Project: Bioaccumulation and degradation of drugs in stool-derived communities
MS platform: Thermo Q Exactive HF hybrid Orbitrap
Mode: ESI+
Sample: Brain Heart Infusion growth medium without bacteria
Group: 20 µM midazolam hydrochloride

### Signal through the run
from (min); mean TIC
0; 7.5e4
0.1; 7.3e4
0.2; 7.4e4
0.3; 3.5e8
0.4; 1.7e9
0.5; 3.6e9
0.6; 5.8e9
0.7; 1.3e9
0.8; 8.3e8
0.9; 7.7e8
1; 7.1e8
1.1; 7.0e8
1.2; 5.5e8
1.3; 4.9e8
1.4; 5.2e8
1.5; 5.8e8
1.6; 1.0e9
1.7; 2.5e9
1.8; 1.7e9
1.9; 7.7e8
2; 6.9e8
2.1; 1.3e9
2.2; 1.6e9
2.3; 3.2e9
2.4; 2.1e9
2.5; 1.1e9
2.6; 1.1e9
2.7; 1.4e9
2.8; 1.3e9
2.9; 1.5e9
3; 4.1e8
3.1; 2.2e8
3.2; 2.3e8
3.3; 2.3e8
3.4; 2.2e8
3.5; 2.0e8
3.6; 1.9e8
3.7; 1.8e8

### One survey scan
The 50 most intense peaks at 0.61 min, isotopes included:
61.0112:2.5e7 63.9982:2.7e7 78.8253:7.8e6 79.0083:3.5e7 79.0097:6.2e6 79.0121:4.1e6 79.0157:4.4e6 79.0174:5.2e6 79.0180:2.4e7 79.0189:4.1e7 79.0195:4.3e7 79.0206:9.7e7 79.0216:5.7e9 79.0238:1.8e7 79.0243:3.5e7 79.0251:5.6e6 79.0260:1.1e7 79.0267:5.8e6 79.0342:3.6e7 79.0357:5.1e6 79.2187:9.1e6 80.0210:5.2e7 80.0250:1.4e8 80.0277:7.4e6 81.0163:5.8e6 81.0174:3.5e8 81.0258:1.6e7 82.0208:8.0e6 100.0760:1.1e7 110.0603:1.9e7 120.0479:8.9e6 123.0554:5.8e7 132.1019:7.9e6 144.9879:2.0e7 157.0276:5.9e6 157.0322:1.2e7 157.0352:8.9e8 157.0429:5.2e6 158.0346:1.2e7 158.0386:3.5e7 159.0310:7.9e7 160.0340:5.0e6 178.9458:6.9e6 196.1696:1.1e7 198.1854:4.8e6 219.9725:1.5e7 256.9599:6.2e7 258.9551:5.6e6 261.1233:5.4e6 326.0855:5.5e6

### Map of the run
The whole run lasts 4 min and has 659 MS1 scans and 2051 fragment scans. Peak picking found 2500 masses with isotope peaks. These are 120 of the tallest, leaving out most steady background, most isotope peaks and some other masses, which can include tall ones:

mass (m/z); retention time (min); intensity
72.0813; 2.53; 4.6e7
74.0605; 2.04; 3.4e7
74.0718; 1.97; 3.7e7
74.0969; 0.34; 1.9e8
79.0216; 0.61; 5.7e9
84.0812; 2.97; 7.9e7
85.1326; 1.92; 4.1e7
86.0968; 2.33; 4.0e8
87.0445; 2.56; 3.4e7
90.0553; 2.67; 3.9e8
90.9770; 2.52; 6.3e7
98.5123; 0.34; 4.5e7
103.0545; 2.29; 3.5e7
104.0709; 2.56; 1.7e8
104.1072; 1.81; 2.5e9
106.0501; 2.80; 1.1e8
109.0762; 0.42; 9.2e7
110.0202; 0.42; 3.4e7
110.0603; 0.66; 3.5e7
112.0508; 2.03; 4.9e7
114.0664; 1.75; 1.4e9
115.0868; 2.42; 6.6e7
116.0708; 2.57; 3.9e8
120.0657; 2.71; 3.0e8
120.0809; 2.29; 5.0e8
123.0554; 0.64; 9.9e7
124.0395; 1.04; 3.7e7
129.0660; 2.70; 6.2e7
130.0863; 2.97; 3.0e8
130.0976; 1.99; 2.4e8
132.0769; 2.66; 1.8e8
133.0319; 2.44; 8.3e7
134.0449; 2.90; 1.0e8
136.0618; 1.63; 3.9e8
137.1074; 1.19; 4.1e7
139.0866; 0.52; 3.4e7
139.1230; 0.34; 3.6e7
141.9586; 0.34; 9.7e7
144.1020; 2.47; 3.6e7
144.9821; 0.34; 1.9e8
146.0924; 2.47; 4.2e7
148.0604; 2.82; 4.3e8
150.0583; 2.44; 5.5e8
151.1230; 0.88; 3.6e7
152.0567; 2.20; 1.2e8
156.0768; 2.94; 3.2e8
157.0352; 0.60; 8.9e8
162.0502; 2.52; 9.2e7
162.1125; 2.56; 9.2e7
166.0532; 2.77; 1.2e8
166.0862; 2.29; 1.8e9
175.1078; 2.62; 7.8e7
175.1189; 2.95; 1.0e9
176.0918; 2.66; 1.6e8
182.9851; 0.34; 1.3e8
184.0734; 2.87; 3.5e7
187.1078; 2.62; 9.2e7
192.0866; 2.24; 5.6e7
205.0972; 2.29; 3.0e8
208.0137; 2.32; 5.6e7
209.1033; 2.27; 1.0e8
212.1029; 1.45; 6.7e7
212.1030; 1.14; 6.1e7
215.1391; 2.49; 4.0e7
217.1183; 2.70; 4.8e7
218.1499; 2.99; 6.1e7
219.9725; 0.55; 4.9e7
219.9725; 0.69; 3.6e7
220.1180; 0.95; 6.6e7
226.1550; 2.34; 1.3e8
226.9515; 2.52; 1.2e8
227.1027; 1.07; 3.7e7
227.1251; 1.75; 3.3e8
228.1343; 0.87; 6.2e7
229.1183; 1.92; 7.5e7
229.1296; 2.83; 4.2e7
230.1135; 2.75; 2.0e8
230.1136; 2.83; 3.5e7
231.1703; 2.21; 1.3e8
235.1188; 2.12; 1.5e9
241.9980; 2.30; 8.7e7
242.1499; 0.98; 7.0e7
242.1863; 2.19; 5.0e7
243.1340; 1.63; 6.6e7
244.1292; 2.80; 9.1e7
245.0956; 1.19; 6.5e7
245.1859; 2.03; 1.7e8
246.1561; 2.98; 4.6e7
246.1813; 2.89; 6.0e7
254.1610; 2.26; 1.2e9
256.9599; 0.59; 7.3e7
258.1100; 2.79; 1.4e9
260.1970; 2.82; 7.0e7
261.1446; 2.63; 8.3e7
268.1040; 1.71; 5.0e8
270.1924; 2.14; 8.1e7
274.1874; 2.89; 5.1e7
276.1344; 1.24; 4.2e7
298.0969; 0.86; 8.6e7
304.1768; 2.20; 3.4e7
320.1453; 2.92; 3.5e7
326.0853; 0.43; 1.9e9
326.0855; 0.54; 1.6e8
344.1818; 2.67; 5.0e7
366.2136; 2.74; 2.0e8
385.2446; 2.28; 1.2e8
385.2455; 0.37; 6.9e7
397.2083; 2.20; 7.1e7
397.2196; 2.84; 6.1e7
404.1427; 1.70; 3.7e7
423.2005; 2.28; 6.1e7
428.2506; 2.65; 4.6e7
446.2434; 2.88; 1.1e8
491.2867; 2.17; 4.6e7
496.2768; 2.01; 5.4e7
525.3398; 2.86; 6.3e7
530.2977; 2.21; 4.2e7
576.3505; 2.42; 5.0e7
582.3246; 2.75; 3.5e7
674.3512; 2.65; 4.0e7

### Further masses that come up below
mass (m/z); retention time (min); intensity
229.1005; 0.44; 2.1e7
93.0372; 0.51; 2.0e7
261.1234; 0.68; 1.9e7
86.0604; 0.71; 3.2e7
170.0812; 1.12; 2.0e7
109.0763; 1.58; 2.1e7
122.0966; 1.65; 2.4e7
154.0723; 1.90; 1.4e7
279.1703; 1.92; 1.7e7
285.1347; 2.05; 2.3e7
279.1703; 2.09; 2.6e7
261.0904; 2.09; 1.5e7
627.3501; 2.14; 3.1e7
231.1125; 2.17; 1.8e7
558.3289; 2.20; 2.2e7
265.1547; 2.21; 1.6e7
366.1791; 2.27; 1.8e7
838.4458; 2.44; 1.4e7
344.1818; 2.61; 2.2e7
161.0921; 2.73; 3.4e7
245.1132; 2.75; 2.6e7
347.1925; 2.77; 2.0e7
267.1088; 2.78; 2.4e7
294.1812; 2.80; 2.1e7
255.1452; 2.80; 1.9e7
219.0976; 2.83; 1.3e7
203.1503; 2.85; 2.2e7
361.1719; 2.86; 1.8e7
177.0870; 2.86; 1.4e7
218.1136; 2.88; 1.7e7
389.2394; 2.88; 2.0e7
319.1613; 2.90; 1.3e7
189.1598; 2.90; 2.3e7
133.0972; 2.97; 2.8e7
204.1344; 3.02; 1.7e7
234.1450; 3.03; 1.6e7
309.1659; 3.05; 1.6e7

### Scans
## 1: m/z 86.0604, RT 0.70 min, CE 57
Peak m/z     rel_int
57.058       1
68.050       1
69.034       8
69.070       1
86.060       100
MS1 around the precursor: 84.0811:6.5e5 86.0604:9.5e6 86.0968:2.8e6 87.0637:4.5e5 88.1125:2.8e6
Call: Tentatively 2-Pyrrolidinone, OC1=NCCC1 or a related isomer (C4H7NO, [M+H]+).
Possible structures (probability): 2-Pyrrolidinone, OC1=NCCC1 as [M+H]+: 0.22 | gamma-Aminobutyric acid, NCCCC(=O)O as [M+H-H2O]+: 0.05 | something else: 0.73
Fragment ions: 68.050 C4H6N+ | 69.034 C4H5O+ | 86.060 C4H8NO+ precursor

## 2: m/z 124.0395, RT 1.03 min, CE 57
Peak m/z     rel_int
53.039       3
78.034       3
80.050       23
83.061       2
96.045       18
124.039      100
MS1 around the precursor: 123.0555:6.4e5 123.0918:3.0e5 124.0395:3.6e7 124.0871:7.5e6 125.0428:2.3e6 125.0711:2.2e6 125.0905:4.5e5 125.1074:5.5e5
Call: nicotinic acid, C6H5NO2, [M+H]+, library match (level 2). SMILES O=C(O)c1cccnc1 The spectrum does not separate it from Isonicotinic acid (O=C(O)c1ccncc1). Belongs to Pyridines and derivatives.
Fragment ions: 53.039 C4H5+ | 78.034 C5H4N+ | 80.050 C5H6N+ | 96.045 C5H6NO+ | 124.039 C6H6NO2+ precursor

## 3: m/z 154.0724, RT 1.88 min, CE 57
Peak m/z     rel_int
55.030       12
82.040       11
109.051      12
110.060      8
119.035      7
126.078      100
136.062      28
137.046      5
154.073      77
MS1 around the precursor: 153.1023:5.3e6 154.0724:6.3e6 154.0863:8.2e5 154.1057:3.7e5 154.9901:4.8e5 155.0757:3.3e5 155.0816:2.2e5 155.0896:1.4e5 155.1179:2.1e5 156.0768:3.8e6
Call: Level 2: C5H7N5O | [M+H]+ | Nc1ncnc(N)c1NC=O. Compound class: Organoheterocyclic compounds / Diazines.
Fragment ions: 55.030 C2H3N2+ | 82.040 C3H4N3+ | 109.051 C4H5N4+ | 119.035 C5H3N4+ | 136.062 C5H6N5+ | 137.046 C5H5N4O+ | 154.073 C5H8N5O+ precursor

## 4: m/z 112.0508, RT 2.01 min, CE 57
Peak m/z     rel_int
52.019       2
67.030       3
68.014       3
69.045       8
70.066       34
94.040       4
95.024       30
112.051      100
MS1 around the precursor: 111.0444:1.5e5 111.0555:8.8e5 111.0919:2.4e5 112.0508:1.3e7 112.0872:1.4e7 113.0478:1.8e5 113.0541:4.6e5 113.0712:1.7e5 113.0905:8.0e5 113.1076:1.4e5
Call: [M+H]+ of C4H5N3O, probably Cytosine, N=c1ccnc(O)[nH]1. Class: Diazines. The spectrum may be mixed.
Possible structures for C4H5N3O [M+H]+ (probability): Cytosine, N=c1ccnc(O)[nH]1: 0.81 | something else: 0.19
Fragment ions: 52.019 C3H2N+ | 67.030 C3H3N2+ | 68.014 C3H2NO+ | 69.045 C3H5N2+ | 94.040 C4H4N3+ | 95.024 C4H3N2O+ | 112.051 C4H6N3O+ precursor

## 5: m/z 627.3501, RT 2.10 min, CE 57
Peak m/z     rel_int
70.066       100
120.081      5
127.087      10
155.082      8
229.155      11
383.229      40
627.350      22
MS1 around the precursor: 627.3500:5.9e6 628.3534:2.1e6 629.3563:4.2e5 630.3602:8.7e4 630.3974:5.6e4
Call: Likely Isoleucine, L-prolyl-phenylalanyl-prolylglycyl-prolyl-, CCC(C)C(NC(=O)C1CCCN1C(=O)CNC(=O)C1CCCN1C(=O)C(Cc1ccccc1)NC(=O)C1CCCN1)C(=O)O or a close isomer (C32H46N6O7, [M+H]+). Class: Polypeptides.
Fragment ions: 70.066 C4H8N+ | 120.081 C8H10N+ | 127.087 C6H11N2O+ | 155.082 C7H11N2O2+ | 229.155 C11H21N2O3+ | 383.229 C18H31N4O5+ | 627.350 C32H47N6O7+ precursor

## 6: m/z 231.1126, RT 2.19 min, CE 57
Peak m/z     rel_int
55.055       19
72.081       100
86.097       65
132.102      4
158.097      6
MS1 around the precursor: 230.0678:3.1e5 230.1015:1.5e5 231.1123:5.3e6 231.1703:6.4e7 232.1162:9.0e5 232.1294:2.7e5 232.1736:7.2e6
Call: [M+H]+ of C13H14N2O2, probably Tetrahydroharman-3-carboxylic acid, CC1NC(C(=O)O)Cc2c1[nH]c1ccccc21. The spectrum may be mixed.
Possible structures for C13H14N2O2 [M+H]+ (probability): Tetrahydroharman-3-carboxylic acid, CC1NC(C(=O)O)Cc2c1[nH]c1ccccc21: 0.74 | CC1c2c([nH]c3ccccc23)CNC1C(=O)O: 0.04 | something else: 0.22
Fragment ions: 55.055 C4H7+ | 72.081 C4H10N+ | 158.097 C11H12N+

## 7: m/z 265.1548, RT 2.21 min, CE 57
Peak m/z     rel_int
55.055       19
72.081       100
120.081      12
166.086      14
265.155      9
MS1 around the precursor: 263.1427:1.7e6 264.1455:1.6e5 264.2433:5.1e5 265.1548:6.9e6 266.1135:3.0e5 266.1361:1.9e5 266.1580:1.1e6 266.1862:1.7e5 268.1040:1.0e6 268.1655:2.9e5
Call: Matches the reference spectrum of Valylphenylalanine. Formula C14H20N2O3, ion [M+H]+, structure CC(C)C(N)C(=O)NC(Cc1ccccc1)C(=O)O. Class: Organic acids and derivatives / Carboxylic acids and derivatives.
Fragment ions: 55.055 C4H7+ | 72.081 C4H10N+ valine immonium | 120.081 C8H10N+ phenylalanine immonium | 166.086 C9H12NO2+ from *NC(Cc1ccccc1)C(=O)O | 265.155 C14H21N2O3+ precursor

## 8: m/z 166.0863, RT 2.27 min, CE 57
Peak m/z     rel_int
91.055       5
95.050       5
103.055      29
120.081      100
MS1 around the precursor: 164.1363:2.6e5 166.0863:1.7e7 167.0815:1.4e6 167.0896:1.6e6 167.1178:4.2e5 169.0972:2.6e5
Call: C9H11NO2, seen as [M+H]+. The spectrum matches Phenylalanine, NC(Cc1ccccc1)C(=O)O (MSI level 2). Compound class: Carboxylic acids and derivatives.
Fragment ions: 91.055 C7H7+ benzyl/tropylium | 95.050 C6H7O+ | 103.055 C8H7+ | 120.081 C8H10N+ phenylalanine immonium

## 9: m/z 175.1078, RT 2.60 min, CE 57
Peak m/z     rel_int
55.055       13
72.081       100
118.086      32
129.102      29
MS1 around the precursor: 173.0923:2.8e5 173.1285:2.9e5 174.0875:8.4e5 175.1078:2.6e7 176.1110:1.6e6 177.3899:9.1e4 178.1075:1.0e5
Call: C7H14N2O3, seen as [M+H]+. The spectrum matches Gly-Val, CC(C)C(N=C(O)CN)C(=O)O (MSI level 2). Class: Carboxylic acids and derivatives.
Fragment ions: 55.055 C4H7+ | 72.081 C4H10N+ valine immonium | 118.086 C5H12NO2+ | 129.102 C6H13N2O+

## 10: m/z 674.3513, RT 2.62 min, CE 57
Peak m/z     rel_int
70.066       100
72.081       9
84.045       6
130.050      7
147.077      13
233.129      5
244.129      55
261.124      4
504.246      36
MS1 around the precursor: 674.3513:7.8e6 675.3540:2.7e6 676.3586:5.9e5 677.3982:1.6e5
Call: Tentatively CC(N)C(=O)NC(C(=O)N1CCCC1C(=O)NC(Cc1ccc(O)cc1)C(=O)N1CCCC1C(=O)NC(CCC(N)=O)C(=O)O)C(C)C or a related isomer (C32H47N7O9, [M+H]+). Class: Carboxylic acids and derivatives.
Fragment ions: 70.066 C4H8N+ | 72.081 C4H10N+ | 84.045 C4H6NO+ | 130.050 C5H8NO3+ | 147.077 C5H11N2O3+ | 233.129 C13H17N2O2+ | 244.129 C10H18N3O4+ | 261.124 C14H17N2O3+ | 504.246 C24H34N5O7+

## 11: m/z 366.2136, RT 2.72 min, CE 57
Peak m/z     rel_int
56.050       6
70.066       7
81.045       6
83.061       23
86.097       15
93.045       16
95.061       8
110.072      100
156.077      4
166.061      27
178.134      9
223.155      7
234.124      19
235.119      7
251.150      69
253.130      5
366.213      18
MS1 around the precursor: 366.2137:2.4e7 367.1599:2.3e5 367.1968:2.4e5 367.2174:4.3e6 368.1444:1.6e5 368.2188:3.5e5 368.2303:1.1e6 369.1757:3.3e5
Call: Tentatively CC(C)CC(N)C(=O)NC(Cc1cnc[nH]1)C(=O)N1CCCC1C(=O)O or a related isomer (C17H27N5O4, [M+H]+).
Possible structures for C17H27N5O4 [M+H]+ (probability): CC(C)CC(N)C(=O)NC(Cc1cnc[nH]1)C(=O)N1CCCC1C(=O)O: 0.39 | CCC(C)C(N)C(=O)NC(Cc1cnc[nH]1)C(=O)N1CCCC1C(=O)O: 0.17 | something else: 0.44
Fragment ions: 56.050 C3H6N+ | 70.066 C4H8N+ | 81.045 C4H5N2+ | 83.061 C4H7N2+ | 86.097 C5H12N+ | 93.045 C5H5N2+ | 95.061 C5H7N2+ | 110.072 C5H8N3+ | 156.077 C6H10N3O2+ | 166.061 C7H8N3O2+ | 178.134 C10H16N3+ | 223.155 C11H19N4O+ | 234.124 C12H16N3O2+ | 235.119 C11H15N4O2+ | 251.150 C12H19N4O2+ | 253.130 C11H17N4O3+ | 366.213 C17H28N5O4+ precursor

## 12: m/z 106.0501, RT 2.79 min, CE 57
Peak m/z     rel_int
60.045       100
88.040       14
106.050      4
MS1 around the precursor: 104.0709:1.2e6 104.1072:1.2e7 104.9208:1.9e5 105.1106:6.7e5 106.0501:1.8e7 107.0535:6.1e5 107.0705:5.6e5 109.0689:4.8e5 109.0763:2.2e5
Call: [M+H]+ of C3H7NO3: SERINE, NC(CO)C(=O)O. Class: Carboxylic acids and derivatives.
Possible structures for C3H7NO3 [M+H]+ (probability): SERINE, NC(CO)C(=O)O: 0.92 | something else: 0.08
Fragment ions: 60.045 C2H6NO+ | 88.040 C3H6NO2+ | 106.050 C3H8NO3+ precursor

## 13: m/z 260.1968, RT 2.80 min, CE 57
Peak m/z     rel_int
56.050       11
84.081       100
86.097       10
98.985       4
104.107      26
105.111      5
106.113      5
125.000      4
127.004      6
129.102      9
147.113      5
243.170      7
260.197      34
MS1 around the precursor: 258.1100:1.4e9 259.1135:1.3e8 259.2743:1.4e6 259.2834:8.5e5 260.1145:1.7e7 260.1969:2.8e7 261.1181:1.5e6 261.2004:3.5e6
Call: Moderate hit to H-Lys-Leu-OH, CC(C)CC(NC(=O)C(N)CCCCN)C(=O)O; C12H25N3O3 as [M+H]+. The formula is firmer than the structure. (Carboxylic acids and derivatives).
Fragment ions: 56.050 C3H6N+ | 84.081 C5H10N+ | 86.097 C5H12N+ | 129.102 C6H13N2O+ | 147.113 C6H15N2O2+ | 243.170 C12H23N2O3+ | 260.197 C12H26N3O3+ precursor

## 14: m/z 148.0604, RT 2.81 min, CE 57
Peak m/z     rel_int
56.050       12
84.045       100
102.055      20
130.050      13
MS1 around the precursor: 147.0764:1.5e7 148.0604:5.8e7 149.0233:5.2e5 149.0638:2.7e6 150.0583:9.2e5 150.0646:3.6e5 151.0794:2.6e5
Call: glutamic acid, C5H9NO4, [M+H]+, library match (level 2). SMILES NC(CCC(=O)O)C(=O)O. Compound class: Organic acids and derivatives > Carboxylic acids and derivatives.
Fragment ions: 56.050 C3H6N+ | 84.045 C4H6NO+ | 102.055 C4H8NO2+ | 130.050 C5H8NO3+

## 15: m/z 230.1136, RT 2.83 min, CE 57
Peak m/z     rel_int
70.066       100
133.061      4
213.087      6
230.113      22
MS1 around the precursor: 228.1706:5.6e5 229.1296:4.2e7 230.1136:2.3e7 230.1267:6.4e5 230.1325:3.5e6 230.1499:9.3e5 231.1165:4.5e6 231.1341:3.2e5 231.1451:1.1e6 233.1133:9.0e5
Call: Tentatively prolylasparagine, NC(=O)CC(NC(=O)C1CCCN1)C(=O)O or a related isomer (C9H15N3O4, [M+H]+). Class: Peptidomimetics.
Fragment ions: 70.066 C4H8N+ | 133.061 C4H9N2O3+ | 213.087 C9H13N2O4+ | 230.113 C9H16N3O4+ precursor

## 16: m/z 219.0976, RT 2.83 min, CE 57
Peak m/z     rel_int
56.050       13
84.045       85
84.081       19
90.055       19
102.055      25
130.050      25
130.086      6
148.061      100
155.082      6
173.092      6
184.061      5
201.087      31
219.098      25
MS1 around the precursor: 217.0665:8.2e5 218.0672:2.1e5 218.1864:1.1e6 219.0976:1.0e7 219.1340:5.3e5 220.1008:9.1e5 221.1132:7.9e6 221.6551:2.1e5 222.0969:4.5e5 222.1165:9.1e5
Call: Likely Alanine glutamate, CC(N)C(=O)NC(CCC(=O)O)C(=O)O or a close isomer (C8H14N2O5, [M+H]+). Class: Carboxylic acids and derivatives.
Fragment ions: 56.050 C3H6N+ | 84.045 C4H6NO+ | 84.081 C5H10N+ | 90.055 C3H8NO2+ | 102.055 C4H8NO2+ | 130.050 C5H8NO3+ | 130.086 C6H12NO2+ | 148.061 C5H10NO4+ | 155.082 C7H11N2O2+ | 173.092 C7H13N2O3+ | 184.061 C8H10NO4+ | 201.087 C8H13N2O4+ | 219.098 C8H15N2O5+ precursor

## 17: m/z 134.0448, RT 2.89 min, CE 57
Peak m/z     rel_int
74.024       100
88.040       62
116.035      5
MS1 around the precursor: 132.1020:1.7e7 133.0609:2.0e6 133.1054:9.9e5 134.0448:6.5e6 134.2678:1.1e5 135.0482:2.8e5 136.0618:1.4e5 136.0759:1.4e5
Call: [M+H]+ of C4H7NO4: Aspartic acid, NC(CC(=O)O)C(=O)O. Class: Carboxylic acids and derivatives.
Possible structures for C4H7NO4 [M+H]+ (probability): Aspartic acid, NC(CC(=O)O)C(=O)O: 0.97 | something else: 0.03
Fragment ions: 74.024 C2H4NO2+ | 88.040 C3H6NO2+ | 116.035 C4H6NO3+

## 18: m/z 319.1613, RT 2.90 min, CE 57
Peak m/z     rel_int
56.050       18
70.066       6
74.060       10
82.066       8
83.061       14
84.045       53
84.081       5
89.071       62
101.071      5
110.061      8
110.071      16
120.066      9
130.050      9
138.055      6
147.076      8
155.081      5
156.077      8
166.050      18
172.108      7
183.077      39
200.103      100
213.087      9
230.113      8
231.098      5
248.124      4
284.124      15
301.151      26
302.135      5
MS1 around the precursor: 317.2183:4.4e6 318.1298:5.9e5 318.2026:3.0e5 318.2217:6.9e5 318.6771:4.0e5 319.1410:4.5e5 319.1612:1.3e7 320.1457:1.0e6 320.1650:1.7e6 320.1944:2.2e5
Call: Tentatively Ala-Gln-Thr, CC(N)C(=O)NC(CCC(N)=O)C(=O)NC(C(=O)O)C(C)O or a related isomer (C12H22N4O6, [M+H]+). Class: Polypeptides.
Possible structures for C12H22N4O6 [M+H]+ (probability): Ala-Gln-Thr, CC(N)C(=O)NC(CCC(N)=O)C(=O)NC(C(=O)O)C(C)O: 0.37 | something else: 0.63
Fragment ions: 56.050 C3H6N+ | 70.066 C4H8N+ | 74.060 C3H8NO+ | 82.066 C5H8N+ | 83.061 C4H7N2+ | 84.045 C4H6NO+ | 84.081 C5H10N+ | 89.071 C3H9N2O+ | 101.071 C4H9N2O+ | 110.061 C6H8NO+ | 110.071 C5H8N3+ | 120.066 C4H10NO3+ | 130.050 C5H8NO3+ | 138.055 C7H8NO2+ | 147.076 C5H11N2O3+ | 155.081 C7H11N2O2+ | 156.077 C6H10N3O2+ | 166.050 C8H8NO3+ | 172.108 C7H14N3O2+ | 183.077 C8H11N2O3+ | 200.103 C8H14N3O3+ | 213.087 C9H13N2O4+ | 230.113 C9H16N3O4+ | 231.098 C9H15N2O5+ | 248.124 C9H18N3O5+ | 284.124 C12H18N3O5+ | 301.151 C12H21N4O5+ | 302.135 C12H20N3O6+

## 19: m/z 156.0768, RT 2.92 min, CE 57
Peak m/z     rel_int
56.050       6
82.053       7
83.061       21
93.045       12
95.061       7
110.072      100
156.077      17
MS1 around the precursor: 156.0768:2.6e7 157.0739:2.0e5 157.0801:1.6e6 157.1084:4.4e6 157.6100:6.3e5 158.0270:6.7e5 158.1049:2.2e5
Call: [M+H]+ of histidine (C6H9N3O2); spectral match. NC(Cc1cnc[nH]1)C(=O)O. Belongs to Carboxylic acids and derivatives.
Fragment ions: 56.050 C3H6N+ | 83.061 C4H7N2+ from *Cc1cnc[nH]1 | 93.045 C5H5N2+ | 95.061 C5H7N2+ | 110.072 C5H8N3+ histidine immonium | 156.077 C6H10N3O2+ precursor

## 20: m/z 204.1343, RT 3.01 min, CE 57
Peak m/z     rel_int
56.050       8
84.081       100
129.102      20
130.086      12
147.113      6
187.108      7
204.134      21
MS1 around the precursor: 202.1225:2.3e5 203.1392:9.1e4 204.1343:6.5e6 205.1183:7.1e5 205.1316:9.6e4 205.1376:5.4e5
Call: Tentatively GK dipeptide, NCCCCC(NC(=O)CN)C(=O)O or a related isomer (C8H17N3O3, [M+H]+). Class: Carboxylic acids and derivatives.
Fragment ions: 56.050 C3H6N+ | 84.081 C5H10N+ | 129.102 C6H13N2O+ | 130.086 C6H12NO2+ | 147.113 C6H15N2O2+ | 187.108 C8H15N2O3+ | 204.134 C8H18N3O3+ precursor

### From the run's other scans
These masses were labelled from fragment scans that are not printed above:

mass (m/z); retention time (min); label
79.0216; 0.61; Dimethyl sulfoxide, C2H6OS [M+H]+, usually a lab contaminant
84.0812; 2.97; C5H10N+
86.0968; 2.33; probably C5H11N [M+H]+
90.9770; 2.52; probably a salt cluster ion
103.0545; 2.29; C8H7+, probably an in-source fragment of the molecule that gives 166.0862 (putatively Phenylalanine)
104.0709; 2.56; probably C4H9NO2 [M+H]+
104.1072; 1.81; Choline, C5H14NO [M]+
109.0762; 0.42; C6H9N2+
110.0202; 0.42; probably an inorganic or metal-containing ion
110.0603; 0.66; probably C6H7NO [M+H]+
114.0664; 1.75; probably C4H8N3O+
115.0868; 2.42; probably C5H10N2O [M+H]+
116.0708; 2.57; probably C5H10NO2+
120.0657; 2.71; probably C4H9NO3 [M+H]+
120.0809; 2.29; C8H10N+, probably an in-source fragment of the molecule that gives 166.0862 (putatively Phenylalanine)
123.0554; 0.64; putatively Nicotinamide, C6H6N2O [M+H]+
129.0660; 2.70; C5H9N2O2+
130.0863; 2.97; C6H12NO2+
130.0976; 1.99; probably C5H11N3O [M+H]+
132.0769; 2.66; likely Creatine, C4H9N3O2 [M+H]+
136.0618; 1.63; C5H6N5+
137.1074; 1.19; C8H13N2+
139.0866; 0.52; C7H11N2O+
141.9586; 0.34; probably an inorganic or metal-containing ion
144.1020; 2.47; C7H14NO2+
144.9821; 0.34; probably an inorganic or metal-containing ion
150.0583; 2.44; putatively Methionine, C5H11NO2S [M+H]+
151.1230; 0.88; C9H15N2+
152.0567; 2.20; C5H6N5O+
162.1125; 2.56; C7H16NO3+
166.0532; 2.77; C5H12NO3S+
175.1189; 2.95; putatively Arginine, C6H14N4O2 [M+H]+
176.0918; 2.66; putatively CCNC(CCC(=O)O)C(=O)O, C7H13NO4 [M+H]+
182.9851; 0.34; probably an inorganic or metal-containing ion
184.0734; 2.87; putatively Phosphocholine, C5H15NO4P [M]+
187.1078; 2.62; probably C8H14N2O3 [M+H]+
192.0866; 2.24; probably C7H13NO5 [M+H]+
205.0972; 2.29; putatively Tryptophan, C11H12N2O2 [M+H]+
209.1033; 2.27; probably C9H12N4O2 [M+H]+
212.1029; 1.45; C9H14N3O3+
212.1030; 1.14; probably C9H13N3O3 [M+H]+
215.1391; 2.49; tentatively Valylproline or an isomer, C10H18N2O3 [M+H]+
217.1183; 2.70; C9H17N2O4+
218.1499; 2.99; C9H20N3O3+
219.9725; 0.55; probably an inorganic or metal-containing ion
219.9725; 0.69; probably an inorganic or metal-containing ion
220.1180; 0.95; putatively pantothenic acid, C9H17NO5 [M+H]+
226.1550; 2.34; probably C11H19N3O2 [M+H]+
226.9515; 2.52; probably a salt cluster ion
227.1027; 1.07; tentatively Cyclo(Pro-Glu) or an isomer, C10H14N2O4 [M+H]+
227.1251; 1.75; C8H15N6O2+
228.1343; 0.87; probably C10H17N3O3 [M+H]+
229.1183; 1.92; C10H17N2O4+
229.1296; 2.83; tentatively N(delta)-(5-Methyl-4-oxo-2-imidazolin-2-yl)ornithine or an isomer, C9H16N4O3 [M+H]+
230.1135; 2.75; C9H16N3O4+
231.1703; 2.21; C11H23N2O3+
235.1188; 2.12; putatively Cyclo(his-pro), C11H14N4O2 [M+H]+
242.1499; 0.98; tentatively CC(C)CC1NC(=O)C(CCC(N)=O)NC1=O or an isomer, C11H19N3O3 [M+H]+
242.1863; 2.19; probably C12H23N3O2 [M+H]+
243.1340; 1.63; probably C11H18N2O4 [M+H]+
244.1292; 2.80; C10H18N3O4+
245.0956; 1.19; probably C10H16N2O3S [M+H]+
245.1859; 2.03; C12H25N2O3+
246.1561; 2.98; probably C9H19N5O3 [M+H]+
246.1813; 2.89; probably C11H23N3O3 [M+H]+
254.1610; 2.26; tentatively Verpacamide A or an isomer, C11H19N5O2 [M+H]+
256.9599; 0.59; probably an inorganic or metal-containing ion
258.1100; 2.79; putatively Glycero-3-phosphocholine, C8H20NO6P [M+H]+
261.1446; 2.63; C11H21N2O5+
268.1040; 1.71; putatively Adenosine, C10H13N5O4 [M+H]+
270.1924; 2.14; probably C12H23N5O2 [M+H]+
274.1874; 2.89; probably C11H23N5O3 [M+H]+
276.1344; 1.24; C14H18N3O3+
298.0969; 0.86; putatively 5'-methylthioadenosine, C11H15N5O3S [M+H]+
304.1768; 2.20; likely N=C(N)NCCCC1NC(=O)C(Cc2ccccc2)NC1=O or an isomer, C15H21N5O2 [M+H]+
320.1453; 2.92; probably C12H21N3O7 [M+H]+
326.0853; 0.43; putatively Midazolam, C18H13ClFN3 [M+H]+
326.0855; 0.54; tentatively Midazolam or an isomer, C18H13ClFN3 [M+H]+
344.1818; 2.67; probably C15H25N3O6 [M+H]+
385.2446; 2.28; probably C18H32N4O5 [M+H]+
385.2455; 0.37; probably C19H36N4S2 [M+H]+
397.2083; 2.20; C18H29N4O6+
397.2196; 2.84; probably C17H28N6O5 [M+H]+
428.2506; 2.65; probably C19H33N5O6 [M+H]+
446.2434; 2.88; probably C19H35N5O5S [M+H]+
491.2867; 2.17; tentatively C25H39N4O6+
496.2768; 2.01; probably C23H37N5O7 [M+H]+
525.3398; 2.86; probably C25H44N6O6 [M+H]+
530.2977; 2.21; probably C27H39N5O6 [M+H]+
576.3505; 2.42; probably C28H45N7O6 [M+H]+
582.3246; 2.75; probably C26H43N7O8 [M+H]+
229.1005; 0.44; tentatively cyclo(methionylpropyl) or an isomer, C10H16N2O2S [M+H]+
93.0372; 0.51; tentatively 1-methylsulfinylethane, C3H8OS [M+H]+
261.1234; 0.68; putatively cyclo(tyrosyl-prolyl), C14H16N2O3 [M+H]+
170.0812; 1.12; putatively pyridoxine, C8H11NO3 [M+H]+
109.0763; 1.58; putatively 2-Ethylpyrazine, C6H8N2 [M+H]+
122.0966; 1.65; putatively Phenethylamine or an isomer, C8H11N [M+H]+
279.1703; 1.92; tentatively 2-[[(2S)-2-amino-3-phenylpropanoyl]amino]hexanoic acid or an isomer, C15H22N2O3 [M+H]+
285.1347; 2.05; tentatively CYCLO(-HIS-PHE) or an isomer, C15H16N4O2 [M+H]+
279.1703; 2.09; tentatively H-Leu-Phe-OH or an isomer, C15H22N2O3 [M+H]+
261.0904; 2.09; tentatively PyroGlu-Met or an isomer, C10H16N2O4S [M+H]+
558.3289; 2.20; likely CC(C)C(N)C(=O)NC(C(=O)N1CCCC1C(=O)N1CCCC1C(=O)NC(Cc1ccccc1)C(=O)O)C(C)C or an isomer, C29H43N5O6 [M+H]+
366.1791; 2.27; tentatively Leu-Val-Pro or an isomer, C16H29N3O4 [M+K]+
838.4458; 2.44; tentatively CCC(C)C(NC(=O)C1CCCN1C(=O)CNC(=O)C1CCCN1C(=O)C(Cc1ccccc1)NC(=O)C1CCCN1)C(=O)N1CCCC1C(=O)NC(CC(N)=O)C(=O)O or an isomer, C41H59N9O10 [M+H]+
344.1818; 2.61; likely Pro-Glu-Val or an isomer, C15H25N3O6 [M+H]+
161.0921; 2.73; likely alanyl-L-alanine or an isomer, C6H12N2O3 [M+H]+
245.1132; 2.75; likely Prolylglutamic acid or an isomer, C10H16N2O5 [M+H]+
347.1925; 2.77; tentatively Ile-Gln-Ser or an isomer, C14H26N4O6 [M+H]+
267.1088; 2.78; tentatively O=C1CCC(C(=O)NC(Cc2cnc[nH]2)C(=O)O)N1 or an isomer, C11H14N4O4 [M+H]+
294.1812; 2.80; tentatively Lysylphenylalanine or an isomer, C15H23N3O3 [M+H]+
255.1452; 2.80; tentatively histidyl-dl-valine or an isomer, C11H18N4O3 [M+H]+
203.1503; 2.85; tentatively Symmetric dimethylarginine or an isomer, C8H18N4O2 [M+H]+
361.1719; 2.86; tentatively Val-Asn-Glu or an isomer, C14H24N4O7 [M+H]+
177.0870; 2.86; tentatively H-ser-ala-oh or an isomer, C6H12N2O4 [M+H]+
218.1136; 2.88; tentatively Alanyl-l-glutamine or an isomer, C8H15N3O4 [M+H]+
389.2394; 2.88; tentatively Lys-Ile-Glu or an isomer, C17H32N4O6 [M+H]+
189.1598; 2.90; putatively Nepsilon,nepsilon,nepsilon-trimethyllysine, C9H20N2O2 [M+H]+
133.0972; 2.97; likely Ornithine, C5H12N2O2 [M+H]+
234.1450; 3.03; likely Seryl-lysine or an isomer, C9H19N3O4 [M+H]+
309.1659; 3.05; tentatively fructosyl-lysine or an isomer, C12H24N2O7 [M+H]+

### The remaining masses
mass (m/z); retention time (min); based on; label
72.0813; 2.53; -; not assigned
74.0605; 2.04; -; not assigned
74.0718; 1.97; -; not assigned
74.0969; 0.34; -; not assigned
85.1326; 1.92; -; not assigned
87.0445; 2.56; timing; probably [M+H-NH3]+ of the molecule that gives 104.0709 (C4H9NO2)
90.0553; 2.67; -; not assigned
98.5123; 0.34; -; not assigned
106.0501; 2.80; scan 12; SERINE, C3H7NO3 [M+H]+
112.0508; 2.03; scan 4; likely Cytosine, C4H5N3O [M+H]+ (the spectrum may be mixed)
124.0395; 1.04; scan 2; putatively nicotinic acid or an isomer, C6H5NO2 [M+H]+
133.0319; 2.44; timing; probably [M+H-NH3]+ of the molecule that gives 150.0583 (putatively Methionine)
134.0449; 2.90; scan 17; Aspartic acid, C4H7NO4 [M+H]+
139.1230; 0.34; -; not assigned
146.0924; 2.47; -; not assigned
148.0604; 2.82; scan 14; putatively glutamic acid, C5H9NO4 [M+H]+
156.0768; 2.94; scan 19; putatively histidine, C6H9N3O2 [M+H]+
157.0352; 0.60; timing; probably [2M+H]+ of the molecule that gives 79.0216 (Dimethyl sulfoxide), usually a lab contaminant
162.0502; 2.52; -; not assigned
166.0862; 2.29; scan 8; putatively Phenylalanine, C9H11NO2 [M+H]+
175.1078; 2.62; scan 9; putatively Gly-Val, C7H14N2O3 [M+H]+
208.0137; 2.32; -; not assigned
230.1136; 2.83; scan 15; tentatively prolylasparagine or an isomer, C9H15N3O4 [M+H]+
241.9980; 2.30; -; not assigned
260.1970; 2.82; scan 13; tentatively H-Lys-Leu-OH or an isomer, C12H25N3O3 [M+H]+
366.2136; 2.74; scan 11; tentatively CC(C)CC(N)C(=O)NC(Cc1cnc[nH]1)C(=O)N1CCCC1C(=O)O or an isomer, C17H27N5O4 [M+H]+
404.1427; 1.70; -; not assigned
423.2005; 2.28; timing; probably [M+K]+ of the molecule that gives 385.2446 (C18H32N4O5)
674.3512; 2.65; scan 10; tentatively CC(N)C(=O)NC(C(=O)N1CCCC1C(=O)NC(Cc1ccc(O)cc1)C(=O)N1CCCC1C(=O)NC(CCC(N)=O)C(=O)O)C(C)C or an isomer, C32H47N7O9 [M+H]+
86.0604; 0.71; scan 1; tentatively 2-Pyrrolidinone or an isomer, C4H7NO [M+H]+
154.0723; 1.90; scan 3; putatively Nc1ncnc(N)c1NC=O, C5H7N5O [M+H]+
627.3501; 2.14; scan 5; likely Isoleucine, L-prolyl-phenylalanyl-prolylglycyl-prolyl- or an isomer, C32H46N6O7 [M+H]+
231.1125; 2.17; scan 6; likely Tetrahydroharman-3-carboxylic acid, C13H14N2O2 [M+H]+ (the spectrum may be mixed)
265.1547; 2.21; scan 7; putatively Valylphenylalanine, C14H20N2O3 [M+H]+
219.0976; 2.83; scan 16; likely Alanine glutamate or an isomer, C8H14N2O5 [M+H]+
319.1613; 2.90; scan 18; tentatively Ala-Gln-Thr or an isomer, C12H22N4O6 [M+H]+
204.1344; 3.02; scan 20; tentatively GK dipeptide or an isomer, C8H17N3O3 [M+H]+

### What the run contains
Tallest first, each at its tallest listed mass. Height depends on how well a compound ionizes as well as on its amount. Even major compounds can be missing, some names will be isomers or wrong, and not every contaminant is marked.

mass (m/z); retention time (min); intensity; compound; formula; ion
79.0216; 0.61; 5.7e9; Dimethyl sulfoxide, usually a lab contaminant; C2H6OS; [M+H]+
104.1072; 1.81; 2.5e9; Choline; C5H14NO; [M]+
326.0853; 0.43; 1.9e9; putatively Midazolam; C18H13ClFN3; [M+H]+
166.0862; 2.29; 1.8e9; putatively Phenylalanine; C9H11NO2; [M+H]+
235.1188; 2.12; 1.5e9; putatively Cyclo(his-pro); C11H14N4O2; [M+H]+
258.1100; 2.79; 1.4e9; putatively Glycero-3-phosphocholine; C8H20NO6P; [M+H]+
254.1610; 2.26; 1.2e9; tentatively Verpacamide A or an isomer; C11H19N5O2; [M+H]+
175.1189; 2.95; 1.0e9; putatively Arginine; C6H14N4O2; [M+H]+
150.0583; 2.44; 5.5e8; putatively Methionine; C5H11NO2S; [M+H]+
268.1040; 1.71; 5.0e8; putatively Adenosine; C10H13N5O4; [M+H]+
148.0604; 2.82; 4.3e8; putatively glutamic acid; C5H9NO4; [M+H]+
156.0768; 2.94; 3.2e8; putatively histidine; C6H9N3O2; [M+H]+
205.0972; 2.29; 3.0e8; putatively Tryptophan; C11H12N2O2; [M+H]+
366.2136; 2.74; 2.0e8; tentatively CC(C)CC(N)C(=O)NC(Cc1cnc[nH]1)C(=O)N1CCCC1C(=O)O or an isomer; C17H27N5O4; [M+H]+
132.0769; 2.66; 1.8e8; likely Creatine; C4H9N3O2; [M+H]+
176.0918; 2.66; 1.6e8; putatively CCNC(CCC(=O)O)C(=O)O; C7H13NO4; [M+H]+
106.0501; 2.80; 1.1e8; SERINE; C3H7NO3; [M+H]+
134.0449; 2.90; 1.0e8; Aspartic acid; C4H7NO4; [M+H]+
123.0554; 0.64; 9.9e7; putatively Nicotinamide; C6H6N2O; [M+H]+
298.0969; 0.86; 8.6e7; putatively 5'-methylthioadenosine; C11H15N5O3S; [M+H]+
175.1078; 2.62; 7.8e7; putatively Gly-Val; C7H14N2O3; [M+H]+
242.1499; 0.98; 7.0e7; tentatively CC(C)CC1NC(=O)C(CCC(N)=O)NC1=O or an isomer; C11H19N3O3; [M+H]+
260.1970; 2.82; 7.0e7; tentatively H-Lys-Leu-OH or an isomer; C12H25N3O3; [M+H]+
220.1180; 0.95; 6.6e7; putatively pantothenic acid; C9H17NO5; [M+H]+
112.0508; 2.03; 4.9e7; likely Cytosine (the spectrum may be mixed); C4H5N3O; [M+H]+
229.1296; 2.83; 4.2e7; tentatively N(delta)-(5-Methyl-4-oxo-2-imidazolin-2-yl)ornithine or an isomer; C9H16N4O3; [M+H]+
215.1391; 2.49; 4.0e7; tentatively Valylproline or an isomer; C10H18N2O3; [M+H]+
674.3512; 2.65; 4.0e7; tentatively CC(N)C(=O)NC(C(=O)N1CCCC1C(=O)NC(Cc1ccc(O)cc1)C(=O)N1CCCC1C(=O)NC(CCC(N)=O)C(=O)O)C(C)C or an isomer; C32H47N7O9; [M+H]+
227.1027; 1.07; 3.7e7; tentatively Cyclo(Pro-Glu) or an isomer; C10H14N2O4; [M+H]+
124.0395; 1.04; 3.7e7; putatively nicotinic acid or an isomer; C6H5NO2; [M+H]+
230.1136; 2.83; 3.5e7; tentatively prolylasparagine or an isomer; C9H15N3O4; [M+H]+
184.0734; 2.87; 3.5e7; putatively Phosphocholine; C5H15NO4P; [M]+
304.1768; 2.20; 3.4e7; likely N=C(N)NCCCC1NC(=O)C(Cc2ccccc2)NC1=O or an isomer; C15H21N5O2; [M+H]+
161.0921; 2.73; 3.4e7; likely alanyl-L-alanine or an isomer; C6H12N2O3; [M+H]+
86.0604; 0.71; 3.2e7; tentatively 2-Pyrrolidinone or an isomer; C4H7NO; [M+H]+
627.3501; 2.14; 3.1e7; likely Isoleucine, L-prolyl-phenylalanyl-prolylglycyl-prolyl- or an isomer; C32H46N6O7; [M+H]+
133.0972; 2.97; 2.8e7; likely Ornithine; C5H12N2O2; [M+H]+
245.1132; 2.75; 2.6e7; likely Prolylglutamic acid or an isomer; C10H16N2O5; [M+H]+
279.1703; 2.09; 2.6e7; tentatively H-Leu-Phe-OH or an isomer; C15H22N2O3; [M+H]+
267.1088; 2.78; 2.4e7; tentatively O=C1CCC(C(=O)NC(Cc2cnc[nH]2)C(=O)O)N1 or an isomer; C11H14N4O4; [M+H]+
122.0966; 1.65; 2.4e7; putatively Phenethylamine or an isomer; C8H11N; [M+H]+
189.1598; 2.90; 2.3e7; putatively Nepsilon,nepsilon,nepsilon-trimethyllysine; C9H20N2O2; [M+H]+
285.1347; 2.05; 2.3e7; tentatively CYCLO(-HIS-PHE) or an isomer; C15H16N4O2; [M+H]+
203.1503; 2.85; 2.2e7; tentatively Symmetric dimethylarginine or an isomer; C8H18N4O2; [M+H]+
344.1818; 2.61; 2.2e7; likely Pro-Glu-Val or an isomer; C15H25N3O6; [M+H]+
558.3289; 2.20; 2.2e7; likely CC(C)C(N)C(=O)NC(C(=O)N1CCCC1C(=O)N1CCCC1C(=O)NC(Cc1ccccc1)C(=O)O)C(C)C or an isomer; C29H43N5O6; [M+H]+
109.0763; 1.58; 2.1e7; putatively 2-Ethylpyrazine; C6H8N2; [M+H]+
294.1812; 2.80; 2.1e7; tentatively Lysylphenylalanine or an isomer; C15H23N3O3; [M+H]+
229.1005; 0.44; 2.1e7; tentatively cyclo(methionylpropyl) or an isomer; C10H16N2O2S; [M+H]+
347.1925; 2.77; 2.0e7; tentatively Ile-Gln-Ser or an isomer; C14H26N4O6; [M+H]+
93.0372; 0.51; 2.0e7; tentatively 1-methylsulfinylethane; C3H8OS; [M+H]+
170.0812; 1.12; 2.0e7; putatively pyridoxine; C8H11NO3; [M+H]+
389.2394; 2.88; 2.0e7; tentatively Lys-Ile-Glu or an isomer; C17H32N4O6; [M+H]+
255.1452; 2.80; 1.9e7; tentatively histidyl-dl-valine or an isomer; C11H18N4O3; [M+H]+
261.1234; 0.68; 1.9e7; putatively cyclo(tyrosyl-prolyl); C14H16N2O3; [M+H]+
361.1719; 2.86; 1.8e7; tentatively Val-Asn-Glu or an isomer; C14H24N4O7; [M+H]+
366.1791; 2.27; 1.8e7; tentatively Leu-Val-Pro or an isomer; C16H29N3O4; [M+K]+
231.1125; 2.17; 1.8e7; likely Tetrahydroharman-3-carboxylic acid (the spectrum may be mixed); C13H14N2O2; [M+H]+
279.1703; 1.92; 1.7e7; tentatively 2-[[(2S)-2-amino-3-phenylpropanoyl]amino]hexanoic acid or an isomer; C15H22N2O3; [M+H]+
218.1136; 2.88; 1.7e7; tentatively Alanyl-l-glutamine or an isomer; C8H15N3O4; [M+H]+
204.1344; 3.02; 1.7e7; tentatively GK dipeptide or an isomer; C8H17N3O3; [M+H]+
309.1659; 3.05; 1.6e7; tentatively fructosyl-lysine or an isomer; C12H24N2O7; [M+H]+
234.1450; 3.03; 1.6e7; likely Seryl-lysine or an isomer; C9H19N3O4; [M+H]+
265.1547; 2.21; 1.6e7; putatively Valylphenylalanine; C14H20N2O3; [M+H]+
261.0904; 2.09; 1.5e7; tentatively PyroGlu-Met or an isomer; C10H16N2O4S; [M+H]+
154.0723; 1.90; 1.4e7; putatively Nc1ncnc(N)c1NC=O; C5H7N5O; [M+H]+
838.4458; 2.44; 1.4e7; tentatively CCC(C)C(NC(=O)C1CCCN1C(=O)CNC(=O)C1CCCN1C(=O)C(Cc1ccccc1)NC(=O)C1CCCN1)C(=O)N1CCCC1C(=O)NC(CC(N)=O)C(=O)O or an isomer; C41H59N9O10; [M+H]+
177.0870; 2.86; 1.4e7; tentatively H-ser-ala-oh or an isomer; C6H12N2O4; [M+H]+
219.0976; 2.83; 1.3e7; likely Alanine glutamate or an isomer; C8H14N2O5; [M+H]+
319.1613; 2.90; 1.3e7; tentatively Ala-Gln-Thr or an isomer; C12H22N4O6; [M+H]+